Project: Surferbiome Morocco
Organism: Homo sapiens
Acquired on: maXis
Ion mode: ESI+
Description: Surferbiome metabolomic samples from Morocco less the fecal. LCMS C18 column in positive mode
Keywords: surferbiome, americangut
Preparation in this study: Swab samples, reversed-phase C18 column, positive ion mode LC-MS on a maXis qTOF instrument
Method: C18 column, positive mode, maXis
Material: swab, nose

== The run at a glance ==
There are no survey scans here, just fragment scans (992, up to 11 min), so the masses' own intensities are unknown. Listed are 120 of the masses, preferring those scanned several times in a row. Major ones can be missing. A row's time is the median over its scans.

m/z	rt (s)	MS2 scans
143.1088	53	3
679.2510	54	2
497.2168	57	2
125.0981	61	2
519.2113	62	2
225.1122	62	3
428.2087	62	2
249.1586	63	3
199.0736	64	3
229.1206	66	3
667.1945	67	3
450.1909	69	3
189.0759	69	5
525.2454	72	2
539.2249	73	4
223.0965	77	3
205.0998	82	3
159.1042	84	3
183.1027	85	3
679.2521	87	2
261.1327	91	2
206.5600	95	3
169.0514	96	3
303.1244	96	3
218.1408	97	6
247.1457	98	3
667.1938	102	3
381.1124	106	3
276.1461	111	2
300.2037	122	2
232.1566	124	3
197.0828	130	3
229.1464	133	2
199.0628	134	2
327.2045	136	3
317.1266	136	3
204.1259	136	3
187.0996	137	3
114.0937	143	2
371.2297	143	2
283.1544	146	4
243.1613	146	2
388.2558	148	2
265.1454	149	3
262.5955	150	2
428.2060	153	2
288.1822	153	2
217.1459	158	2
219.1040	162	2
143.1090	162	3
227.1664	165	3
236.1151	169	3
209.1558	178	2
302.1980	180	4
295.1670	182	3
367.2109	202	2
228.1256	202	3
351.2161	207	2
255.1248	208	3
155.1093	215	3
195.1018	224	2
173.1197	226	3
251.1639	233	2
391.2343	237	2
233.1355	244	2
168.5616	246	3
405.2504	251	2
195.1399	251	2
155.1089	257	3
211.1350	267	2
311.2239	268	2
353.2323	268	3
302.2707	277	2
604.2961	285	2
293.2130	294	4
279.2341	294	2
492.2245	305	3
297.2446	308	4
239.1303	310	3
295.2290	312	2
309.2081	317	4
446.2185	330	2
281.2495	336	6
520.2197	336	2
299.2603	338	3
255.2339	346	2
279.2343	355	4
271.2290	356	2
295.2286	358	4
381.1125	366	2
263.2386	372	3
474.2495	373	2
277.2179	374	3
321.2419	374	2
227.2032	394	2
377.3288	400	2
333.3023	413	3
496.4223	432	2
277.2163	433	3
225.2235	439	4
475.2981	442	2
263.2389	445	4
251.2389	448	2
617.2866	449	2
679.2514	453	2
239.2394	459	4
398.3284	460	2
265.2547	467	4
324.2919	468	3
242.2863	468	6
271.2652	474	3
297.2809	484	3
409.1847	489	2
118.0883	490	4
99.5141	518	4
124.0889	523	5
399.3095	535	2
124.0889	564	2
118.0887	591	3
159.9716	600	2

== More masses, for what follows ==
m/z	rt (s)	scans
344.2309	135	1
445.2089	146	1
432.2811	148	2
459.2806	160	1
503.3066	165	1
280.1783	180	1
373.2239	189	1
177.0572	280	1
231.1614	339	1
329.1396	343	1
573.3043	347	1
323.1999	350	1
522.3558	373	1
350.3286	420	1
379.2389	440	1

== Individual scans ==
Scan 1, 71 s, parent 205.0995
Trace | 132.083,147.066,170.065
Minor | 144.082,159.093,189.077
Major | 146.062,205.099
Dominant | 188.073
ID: Likely Tryptophan, NC(Cc1c[nH]c2ccccc12)C(=O)O (C11H12N2O2, [M+H]+). (p = 0.84). Likely class: Indoles and derivatives.
Assigned peaks: m/z 205.099 C11H13N2O2+ precursor; m/z 188.073 C11H10NO2+ loss of NH3; m/z 159.093 C10H11N2+ tryptophan immonium; m/z 146.062 C9H8NO+ loss of C2H5NO; m/z 144.082 C10H10N+ loss of CH3NO2
Chance of each structure for C11H12N2O2 [M+H]+: Tryptophan, NC(Cc1c[nH]c2ccccc12)C(=O)O: 84%; none of these: 16%

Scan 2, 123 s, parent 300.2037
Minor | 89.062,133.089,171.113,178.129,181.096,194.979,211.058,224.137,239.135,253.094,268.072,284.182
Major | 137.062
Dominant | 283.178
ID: Likely Hexaethylene glycol, OCCOCCOCCOCCOCCOCCO (C12H26O7, [M+NH4]+). (p = 0.89). Likely class: Organooxygen compounds. A better scan would help confirm this.
Assigned peaks: m/z 283.178 C12H27O7+ loss of NH3; m/z 137.062 C8H9O2+
Chance of each structure for C12H26O7 [M+NH4]+: Hexaethylene glycol, OCCOCCOCCOCCOCCOCCO: 89%; none of these: 11%

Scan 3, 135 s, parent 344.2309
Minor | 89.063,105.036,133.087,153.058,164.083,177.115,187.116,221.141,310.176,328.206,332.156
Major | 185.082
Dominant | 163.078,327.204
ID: Likely heptaethylene glycol, OCCOCCOCCOCCOCCOCCOCCO (C14H30O8, [M+NH4]+). (p = 0.88). Likely class: Organooxygen compounds.
Assigned peaks: m/z 327.204 C14H31O8+ loss of NH3; m/z 185.082 C9H13O4+; m/z 177.115 C8H17O4+ (piece *CCOCCOCCOCCO); m/z 163.078 C10H11O2+; m/z 133.087 C6H13O3+ (piece *CCOCCOCCO); m/z 105.036 C7H5O+
Chance of each structure for C14H30O8 [M+NH4]+: heptaethylene glycol, OCCOCCOCCOCCOCCOCCOCCO: 88%; none of these: 12%

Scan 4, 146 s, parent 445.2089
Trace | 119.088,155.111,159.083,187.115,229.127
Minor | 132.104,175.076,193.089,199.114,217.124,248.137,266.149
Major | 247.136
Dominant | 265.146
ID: [M+H]+ of C21H32O10; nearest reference CC12COC(C)(CC(OC3OC(CO)C(O)C(O)C3O)C1)C2(O)C=CC(C)=CC(=O)O, or a close isomer. (Lipids and lipid-like molecules / Prenol lipids).
Assigned peaks: m/z 265.146 C15H21O4+; m/z 247.136 C15H19O3+; m/z 217.124 C14H17O2+; m/z 199.114 C14H15O+; m/z 193.089 C11H13O3+; m/z 187.115 C13H15O+; m/z 175.076 C11H11O2+; m/z 159.083 C11H11O+

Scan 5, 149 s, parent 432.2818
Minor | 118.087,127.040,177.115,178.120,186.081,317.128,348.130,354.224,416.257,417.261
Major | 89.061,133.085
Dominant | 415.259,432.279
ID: Likely Nonaethylene glycol, OCCOCCOCCOCCOCCOCCOCCOCCOCCO (C18H38O10, [M+NH4]+). A better scan would help confirm this. (p = 0.73).
Assigned peaks: m/z 432.279 C18H42NO10+ precursor; m/z 415.259 C18H39O10+ loss of NH3; m/z 177.115 C8H17O4+ (piece *CCOCCOCCOCCO); m/z 127.040 C6H7O3+; m/z 89.061 C4H9O2+ (piece *CCOCCO)
Chance of each structure for C18H38O10 [M+NH4]+: Nonaethylene glycol, OCCOCCOCCOCCOCCOCCOCCOCCOCCO: 73%; none of these: 27%

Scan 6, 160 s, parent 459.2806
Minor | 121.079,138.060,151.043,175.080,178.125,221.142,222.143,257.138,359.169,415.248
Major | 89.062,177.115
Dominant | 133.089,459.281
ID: Likely decaethylene glycol, OCCOCCOCCOCCOCCOCCOCCOCCOCCOCCO (C20H42O11, [M+H]+). (p = 0.83). Likely class: Organooxygen compounds.
Assigned peaks: m/z 459.281 C20H43O11+ precursor; m/z 221.142 C10H21O5+ (piece *CCOCCOCCOCCOCCO); m/z 177.115 C8H17O4+ (piece *CCOCCOCCOCCO); m/z 133.089 C6H13O3+ (piece *CCOCCOCCO); m/z 89.062 C4H9O2+ (piece *CCOCCO)
Chance of each structure for C20H42O11 [M+H]+: decaethylene glycol, OCCOCCOCCOCCOCCOCCOCCOCCOCCOCCO: 83%; none of these: 17%

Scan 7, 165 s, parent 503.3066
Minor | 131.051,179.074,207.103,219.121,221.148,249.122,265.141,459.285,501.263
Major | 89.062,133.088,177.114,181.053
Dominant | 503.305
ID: Likely undecaethylene glycol, OCCOCCOCCOCCOCCOCCOCCOCCOCCOCCOCCO (C22H46O12, [M+H]+). (p = 0.76). Likely class: Organooxygen compounds. A better scan would help confirm this.
Assigned peaks: m/z 503.305 C22H47O12+ precursor; m/z 459.285 C20H43O11+ loss of C2H4O; m/z 219.121 C17H15+; m/z 207.103 C12H15O3+; m/z 181.053 C9H9O4+; m/z 179.074 C10H11O3+; m/z 177.114 C8H17O4+ (piece *CCOCCOCCOCCO); m/z 133.088 C6H13O3+ (piece *CCOCCOCCO); m/z 131.051 C9H7O+; m/z 89.062 C4H9O2+ (piece *CCOCCO)
Chance of each structure for C22H46O12 [M+H]+: undecaethylene glycol, OCCOCCOCCOCCOCCOCCOCCOCCOCCOCCOCCO: 76%; none of these: 24%

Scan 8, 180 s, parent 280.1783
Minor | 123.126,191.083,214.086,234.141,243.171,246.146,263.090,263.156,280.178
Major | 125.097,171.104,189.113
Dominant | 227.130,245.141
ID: A weak lead: MG 9:1;O2, C12H22O6, [M+NH4]+. (p = 0.51).
Assigned peaks: m/z 280.178 C12H26NO6+ precursor; m/z 245.141 C12H21O5+ loss of H2O + NH3; m/z 227.130 C12H19O4+ loss of 2 H2O + NH3; m/z 189.113 C9H17O4+ loss of C3H9NO2; m/z 171.104 C9H15O3+; m/z 125.097 C8H13O+

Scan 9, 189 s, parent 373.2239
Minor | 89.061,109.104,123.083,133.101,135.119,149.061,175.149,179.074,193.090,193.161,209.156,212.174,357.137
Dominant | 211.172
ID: [M+H]+ of C19H32O7; a weak lead is CC1=C(CCC(C)OC2OC(CO)C(O)C(O)C2O)C(C)(C)CC(=O)C1 or something close to it. (p = 0.53). Likely class: Fatty Acyls.
Assigned peaks: m/z 211.172 C13H23O2+; m/z 209.156 C13H21O2+; m/z 193.161 C13H21O+; m/z 175.149 C13H19+; m/z 149.061 C9H9O2+; m/z 135.119 C10H15+; m/z 133.101 C10H13+; m/z 109.104 C8H13+; m/z 89.061 C4H9O2+

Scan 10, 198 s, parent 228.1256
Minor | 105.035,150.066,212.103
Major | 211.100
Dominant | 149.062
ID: Likely 2-(2-Hydroxyethoxy)ethyl benzoate, O=C(OCCOCCO)c1ccccc1 (C11H14O4, [M+NH4]+). (p = 0.81). Likely class: Benzene and substituted derivatives.
Assigned peaks: m/z 211.100 C11H15O4+ loss of NH3; m/z 149.062 C9H9O2+ (piece *CCOC(=O)c1ccccc1); m/z 105.035 C7H5O+ benzoyl
Chance of each structure for C11H14O4 [M+NH4]+: 2-(2-Hydroxyethoxy)ethyl benzoate, O=C(OCCOCCO)c1ccccc1: 81%; none of these: 19%

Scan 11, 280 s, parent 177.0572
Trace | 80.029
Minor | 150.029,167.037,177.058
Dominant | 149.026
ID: [M+H-H2O]+ of C10H10O4; best candidate, uncertain: Monoethyl phthalate, CCOC(=O)c1ccccc1C(=O)O. A better scan would help confirm this. (p = 0.70).
Assigned peaks: m/z 177.058 C10H9O3+ precursor; m/z 149.026 C8H5O3+ loss of C2H4
Chance of each structure for C10H10O4 [M+H-H2O]+: Monoethyl phthalate, CCOC(=O)c1ccccc1C(=O)O: 70%; none of these: 30%

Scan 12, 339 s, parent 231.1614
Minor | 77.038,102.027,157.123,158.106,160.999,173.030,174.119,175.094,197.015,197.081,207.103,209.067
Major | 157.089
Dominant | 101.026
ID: [M+H]+ of C12H22O4; a weak lead is Dibutyl succinate, CCCCOC(=O)CCC(=O)OCCCC or something close to it. A better scan would help confirm this. (p = 0.52).
Assigned peaks: m/z 157.123 C9H17O2+ loss of C3H6O2; m/z 101.026 C4H5O3+; m/z 77.038 C6H5+
Chance of each structure for C12H22O4 [M+H]+: Dibutyl succinate, CCCCOC(=O)CCC(=O)OCCCC: 34%; 4-octoxy-4-oxobutanoic acid, CCCCCCCCOC(=O)CCC(=O)O: 4%; none of these: 62%

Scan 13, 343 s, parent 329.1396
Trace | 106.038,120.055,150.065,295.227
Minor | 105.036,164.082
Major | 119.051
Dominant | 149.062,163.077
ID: [M+H]+ of C19H20O5; best candidate, uncertain: 2-(2-benzoyloxyethoxy)ethyl 4-methylbenzoate, Cc1ccc(C(=O)OCCOCCOC(=O)c2ccccc2)cc1. (p = 0.59). Likely class: Benzene and substituted derivatives.
Assigned peaks: m/z 163.077 C10H11O2+; m/z 149.062 C9H9O2+; m/z 119.051 C8H7O+; m/z 105.036 C7H5O+
Chance of each structure for C19H20O5 [M+H]+: 2-(2-benzoyloxyethoxy)ethyl 4-methylbenzoate, Cc1ccc(C(=O)OCCOCCOC(=O)c2ccccc2)cc1: 59%; none of these: 41%

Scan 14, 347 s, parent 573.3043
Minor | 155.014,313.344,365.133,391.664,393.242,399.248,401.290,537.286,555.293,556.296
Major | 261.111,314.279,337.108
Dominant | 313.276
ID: A weak lead: LPI 16:0, C25H49O12P, [M+H]+. (p = 0.62).
Assigned peaks: m/z 555.293 C25H48O11P+ loss of H2O; m/z 537.286 C25H46O10P+ loss of 2 H2O; m/z 401.290 C22H41O6+; m/z 393.242 C19H38O6P+; m/z 313.276 C19H37O3+; m/z 261.111 C8H22O7P+

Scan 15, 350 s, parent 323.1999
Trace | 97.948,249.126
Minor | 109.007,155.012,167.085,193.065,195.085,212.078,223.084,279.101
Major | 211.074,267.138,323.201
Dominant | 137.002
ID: [M+H]+ of C15H31O5P; best candidate, uncertain: butyl 3-dibutoxyphosphorylpropanoate, CCCCOC(=O)CCP(=O)(OCCCC)OCCCC. (p = 0.69). Likely class: Organic phosphonic acids and derivatives.
Assigned peaks: m/z 323.201 C15H32O5P+ precursor; m/z 267.138 C11H24O5P+ loss of C4H8; m/z 211.074 C7H16O5P+; m/z 193.065 C7H14O4P+; m/z 167.085 C6H16O3P+; m/z 155.012 C3H8O5P+; m/z 137.002 C3H6O4P+; m/z 109.007 C2H6O3P+
Chance of each structure for C15H31O5P [M+H]+: butyl 3-dibutoxyphosphorylpropanoate, CCCCOC(=O)CCP(=O)(OCCCC)OCCCC: 69%; none of these: 31%

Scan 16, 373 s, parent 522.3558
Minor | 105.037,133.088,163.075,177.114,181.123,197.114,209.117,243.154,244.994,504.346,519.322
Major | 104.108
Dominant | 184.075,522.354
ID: Fragments are those of a lysophosphatidylcholine. Mass fits LPC 18:1, C26H52NO7P, as [M+H]+.
Assigned peaks: m/z 522.354 C26H53NO7P+ precursor; m/z 504.346 C26H51NO6P+ loss of H2O; m/z 184.075 C5H15NO4P+; m/z 181.123 C11H17O2+; m/z 104.108 C5H14NO+

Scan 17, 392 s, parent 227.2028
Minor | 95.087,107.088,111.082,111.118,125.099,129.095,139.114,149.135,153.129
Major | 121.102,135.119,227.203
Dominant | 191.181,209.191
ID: [M+H]+ of C14H26O2; a weak lead is delta-Tetradecalactone, CCCCCCCCCC1CCCC(=O)O1 or something close to it. (p = 0.51).
Assigned peaks: m/z 227.203 C14H27O2+ precursor; m/z 209.191 C14H25O+ loss of H2O; m/z 191.181 C14H23+ loss of 2 H2O; m/z 153.129 C10H17O+ loss of C4H10O; m/z 149.135 C11H17+; m/z 139.114 C9H15O+ loss of C5H12O; m/z 125.099 C8H13O+; m/z 121.102 C9H13+; m/z 111.118 C8H15+; m/z 111.082 C7H11O+; m/z 107.088 C8H11+; m/z 95.087 C7H11+
Chance of each structure for C14H26O2 [M+H]+: delta-Tetradecalactone, CCCCCCCCCC1CCCC(=O)O1: 36%; gamma-Tetradecalactone, CCCCCCCCCCC1CCC(=O)O1: 7%; 8-heptyloxocan-2-one, CCCCCCCC1CCCCCC(=O)O1: 4%; none of these: 53%

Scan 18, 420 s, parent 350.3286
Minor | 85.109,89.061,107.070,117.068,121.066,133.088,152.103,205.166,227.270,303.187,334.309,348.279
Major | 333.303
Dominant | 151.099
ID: [M+NH4]+ of C19H40O4; a weak lead is 2-[2-(2-tridecoxyethoxy)ethoxy]ethanol, CCCCCCCCCCCCCOCCOCCOCCO or something close to it. (p = 0.69).
Assigned peaks: m/z 333.303 C19H41O4+ loss of NH3; m/z 151.099 C6H15O4+; m/z 107.070 C4H11O3+

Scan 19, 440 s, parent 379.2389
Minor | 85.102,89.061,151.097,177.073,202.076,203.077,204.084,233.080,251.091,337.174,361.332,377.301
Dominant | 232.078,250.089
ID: [M+NH4]+ of C24H27NO2; probably Octocrylene, CCCCC(CC)COC(=O)C(C#N)=C(c1ccccc1)c1ccccc1 or a near isomer. Much of the strong signal is not assigned to this ion.

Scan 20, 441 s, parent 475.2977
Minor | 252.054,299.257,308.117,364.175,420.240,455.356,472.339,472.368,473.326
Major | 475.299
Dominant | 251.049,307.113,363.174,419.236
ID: [M+H]+ of C28H43O4P; best candidate, uncertain: bis(2,4-ditert-butylphenyl) hydrogen phosphate, CC(C)(C)c1ccc(OP(=O)(O)Oc2ccc(C(C)(C)C)cc2C(C)(C)C)c(C(C)(C)C)c1. (p = 0.54).
Assigned peaks: m/z 475.299 C28H44O4P+ precursor; m/z 419.236 C24H36O4P+ loss of C4H8; m/z 363.174 C20H28O4P+; m/z 307.113 C16H20O4P+
Chance of each structure for C28H43O4P [M+H]+: bis(2,4-ditert-butylphenyl) hydrogen phosphate, CC(C)(C)c1ccc(OP(=O)(O)Oc2ccc(C(C)(C)C)cc2C(C)(C)C)c(C(C)(C)C)c1: 54%; bis(3,5-ditert-butylphenyl) hydrogen phosphate, CC(C)(C)c1cc(OP(=O)(O)Oc2cc(C(C)(C)C)cc(C(C)(C)C)c2)cc(C(C)(C)C)c1: 4%; none of these: 42%

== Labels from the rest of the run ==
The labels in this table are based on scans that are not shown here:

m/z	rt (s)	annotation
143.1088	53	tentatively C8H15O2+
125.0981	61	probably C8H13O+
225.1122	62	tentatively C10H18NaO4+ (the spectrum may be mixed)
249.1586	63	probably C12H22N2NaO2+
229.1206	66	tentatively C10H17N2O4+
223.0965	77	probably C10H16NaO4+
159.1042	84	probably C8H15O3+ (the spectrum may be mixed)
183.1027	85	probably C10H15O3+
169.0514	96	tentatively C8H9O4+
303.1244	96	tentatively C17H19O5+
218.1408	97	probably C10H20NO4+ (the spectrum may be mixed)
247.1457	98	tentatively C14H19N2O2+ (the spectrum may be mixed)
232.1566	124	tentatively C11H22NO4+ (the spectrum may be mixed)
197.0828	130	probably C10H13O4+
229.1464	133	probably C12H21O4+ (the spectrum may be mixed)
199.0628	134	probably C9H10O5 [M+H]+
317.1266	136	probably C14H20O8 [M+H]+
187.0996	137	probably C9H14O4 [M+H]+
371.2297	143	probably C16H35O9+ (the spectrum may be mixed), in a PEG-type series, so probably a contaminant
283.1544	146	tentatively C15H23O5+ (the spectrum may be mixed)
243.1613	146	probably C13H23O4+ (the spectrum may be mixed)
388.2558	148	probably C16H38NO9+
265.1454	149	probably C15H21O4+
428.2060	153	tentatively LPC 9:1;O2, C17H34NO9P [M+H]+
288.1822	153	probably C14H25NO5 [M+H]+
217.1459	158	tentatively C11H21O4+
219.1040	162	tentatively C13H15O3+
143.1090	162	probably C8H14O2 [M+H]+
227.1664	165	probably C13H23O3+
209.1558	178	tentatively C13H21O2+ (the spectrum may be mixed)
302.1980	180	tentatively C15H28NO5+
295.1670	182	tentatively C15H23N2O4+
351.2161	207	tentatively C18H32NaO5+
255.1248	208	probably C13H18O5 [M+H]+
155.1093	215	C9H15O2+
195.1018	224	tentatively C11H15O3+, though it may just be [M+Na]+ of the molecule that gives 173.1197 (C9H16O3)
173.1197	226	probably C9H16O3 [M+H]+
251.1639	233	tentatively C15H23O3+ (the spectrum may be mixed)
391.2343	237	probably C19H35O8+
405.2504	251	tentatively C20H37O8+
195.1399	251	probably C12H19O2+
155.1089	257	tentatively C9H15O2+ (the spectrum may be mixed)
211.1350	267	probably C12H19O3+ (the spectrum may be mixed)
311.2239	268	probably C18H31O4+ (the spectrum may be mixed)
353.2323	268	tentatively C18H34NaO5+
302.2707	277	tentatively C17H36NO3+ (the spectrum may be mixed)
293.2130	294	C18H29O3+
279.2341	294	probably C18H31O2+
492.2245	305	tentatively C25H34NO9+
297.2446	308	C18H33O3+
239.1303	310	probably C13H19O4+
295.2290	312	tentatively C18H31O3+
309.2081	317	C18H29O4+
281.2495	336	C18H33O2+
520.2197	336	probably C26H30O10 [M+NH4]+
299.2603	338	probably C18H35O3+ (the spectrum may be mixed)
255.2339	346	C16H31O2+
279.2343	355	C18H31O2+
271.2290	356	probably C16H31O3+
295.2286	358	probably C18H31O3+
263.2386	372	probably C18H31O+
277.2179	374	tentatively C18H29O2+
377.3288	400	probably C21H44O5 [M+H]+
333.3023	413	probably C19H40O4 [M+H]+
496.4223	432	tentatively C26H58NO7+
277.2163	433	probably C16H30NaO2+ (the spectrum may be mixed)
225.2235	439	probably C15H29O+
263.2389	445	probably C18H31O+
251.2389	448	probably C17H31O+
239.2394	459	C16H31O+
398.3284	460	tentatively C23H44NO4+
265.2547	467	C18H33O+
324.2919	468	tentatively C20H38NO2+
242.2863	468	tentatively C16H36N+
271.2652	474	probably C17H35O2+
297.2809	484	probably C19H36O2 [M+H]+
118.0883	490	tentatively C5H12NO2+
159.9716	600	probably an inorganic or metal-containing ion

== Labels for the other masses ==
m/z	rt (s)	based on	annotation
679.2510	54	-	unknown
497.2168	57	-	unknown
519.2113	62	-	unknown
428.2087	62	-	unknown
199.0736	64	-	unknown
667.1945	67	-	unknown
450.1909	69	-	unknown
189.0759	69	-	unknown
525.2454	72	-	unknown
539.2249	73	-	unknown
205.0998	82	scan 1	likely Tryptophan, C11H12N2O2 [M+H]+
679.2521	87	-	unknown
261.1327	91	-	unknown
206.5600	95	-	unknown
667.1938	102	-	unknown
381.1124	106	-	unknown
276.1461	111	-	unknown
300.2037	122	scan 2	likely Hexaethylene glycol, C12H26O7 [M+NH4]+, usually a lab contaminant
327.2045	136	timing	probably [M+H]+ of the molecule that gives 344.2309 (likely heptaethylene glycol), usually a lab contaminant
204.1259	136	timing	probably [M+NH4]+ of the molecule that gives 187.0996 (C9H14O4)
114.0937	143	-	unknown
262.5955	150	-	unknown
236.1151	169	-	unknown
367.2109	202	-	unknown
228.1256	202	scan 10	likely 2-(2-Hydroxyethoxy)ethyl benzoate, C11H14O4 [M+NH4]+, usually a lab contaminant
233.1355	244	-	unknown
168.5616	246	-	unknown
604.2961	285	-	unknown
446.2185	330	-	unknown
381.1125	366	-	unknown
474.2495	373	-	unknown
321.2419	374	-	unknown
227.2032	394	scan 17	tentatively delta-Tetradecalactone or an isomer, C14H26O2 [M+H]+
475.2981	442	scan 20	tentatively bis(2,4-ditert-butylphenyl) hydrogen phosphate, C28H43O4P [M+H]+, usually a lab contaminant
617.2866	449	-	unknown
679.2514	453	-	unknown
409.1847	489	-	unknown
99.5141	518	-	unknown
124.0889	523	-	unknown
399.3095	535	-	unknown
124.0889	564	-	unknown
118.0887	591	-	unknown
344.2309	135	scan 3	likely heptaethylene glycol, C14H30O8 [M+NH4]+, usually a lab contaminant
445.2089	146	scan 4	tentatively CC(C=CC1(O)C2(C)COC1(C)CC(OC1OC(CO)C(O)C(O)C1O)C2)=CC(=O)O or an isomer, C21H32O10 [M+H]+
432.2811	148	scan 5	likely Nonaethylene glycol, C18H38O10 [M+NH4]+, usually a lab contaminant
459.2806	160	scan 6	likely decaethylene glycol, C20H42O11 [M+H]+, usually a lab contaminant
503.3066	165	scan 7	likely undecaethylene glycol, C22H46O12 [M+H]+, usually a lab contaminant
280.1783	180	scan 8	tentatively MG 9:1;O2, C12H22O6 [M+NH4]+
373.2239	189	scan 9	tentatively CC1=C(CCC(C)OC2OC(CO)C(O)C(O)C2O)C(C)(C)CC(=O)C1 or an isomer, C19H32O7 [M+H]+
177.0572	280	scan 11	tentatively Monoethyl phthalate, C10H10O4 [M+H-H2O]+, usually a lab contaminant
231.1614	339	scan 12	tentatively Dibutyl succinate or an isomer, C12H22O4 [M+H]+, usually a lab contaminant
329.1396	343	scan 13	tentatively 2-(2-benzoyloxyethoxy)ethyl 4-methylbenzoate, C19H20O5 [M+H]+, usually a lab contaminant
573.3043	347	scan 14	tentatively LPI 16:0, C25H49O12P [M+H]+
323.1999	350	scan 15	tentatively butyl 3-dibutoxyphosphorylpropanoate, C15H31O5P [M+H]+, usually a lab contaminant
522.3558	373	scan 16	LPC 18:1, C26H52NO7P [M+H]+
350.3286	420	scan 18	tentatively 2-[2-(2-tridecoxyethoxy)ethoxy]ethanol or an isomer, C19H40O4 [M+NH4]+, usually a lab contaminant
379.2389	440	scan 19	likely Octocrylene or an isomer, C24H27NO2 [M+NH4]+ (the spectrum may be mixed), usually a lab contaminant

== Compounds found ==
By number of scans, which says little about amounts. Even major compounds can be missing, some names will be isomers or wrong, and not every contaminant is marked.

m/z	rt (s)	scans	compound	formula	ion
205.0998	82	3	likely Tryptophan	C11H12N2O2	[M+H]+
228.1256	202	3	likely 2-(2-Hydroxyethoxy)ethyl benzoate, usually a lab contaminant	C11H14O4	[M+NH4]+
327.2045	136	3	likely heptaethylene glycol, usually a lab contaminant	C14H30O8	probably [M+H]+
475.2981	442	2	tentatively bis(2,4-ditert-butylphenyl) hydrogen phosphate, usually a lab contaminant	C28H43O4P	[M+H]+
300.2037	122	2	likely Hexaethylene glycol, usually a lab contaminant	C12H26O7	[M+NH4]+
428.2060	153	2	tentatively LPC 9:1;O2	C17H34NO9P	[M+H]+
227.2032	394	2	tentatively delta-Tetradecalactone or an isomer	C14H26O2	[M+H]+
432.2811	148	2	likely Nonaethylene glycol, usually a lab contaminant	C18H38O10	[M+NH4]+
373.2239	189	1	tentatively CC1=C(CCC(C)OC2OC(CO)C(O)C(O)C2O)C(C)(C)CC(=O)C1 or an isomer	C19H32O7	[M+H]+
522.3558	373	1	LPC 18:1	C26H52NO7P	[M+H]+
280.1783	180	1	tentatively MG 9:1;O2	C12H22O6	[M+NH4]+
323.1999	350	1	tentatively butyl 3-dibutoxyphosphorylpropanoate, usually a lab contaminant	C15H31O5P	[M+H]+
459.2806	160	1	likely decaethylene glycol, usually a lab contaminant	C20H42O11	[M+H]+
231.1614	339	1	tentatively Dibutyl succinate or an isomer, usually a lab contaminant	C12H22O4	[M+H]+
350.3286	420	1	tentatively 2-[2-(2-tridecoxyethoxy)ethoxy]ethanol or an isomer, usually a lab contaminant	C19H40O4	[M+NH4]+
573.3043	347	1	tentatively LPI 16:0	C25H49O12P	[M+H]+
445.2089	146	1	tentatively CC(C=CC1(O)C2(C)COC1(C)CC(OC1OC(CO)C(O)C(O)C1O)C2)=CC(=O)O or an isomer	C21H32O10	[M+H]+
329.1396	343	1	tentatively 2-(2-benzoyloxyethoxy)ethyl 4-methylbenzoate, usually a lab contaminant	C19H20O5	[M+H]+
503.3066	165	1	likely undecaethylene glycol, usually a lab contaminant	C22H46O12	[M+H]+
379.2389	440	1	likely Octocrylene or an isomer (the spectrum may be mixed), usually a lab contaminant	C24H27NO2	[M+NH4]+
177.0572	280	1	tentatively Monoethyl phthalate, usually a lab contaminant	C10H10O4	[M+H-H2O]+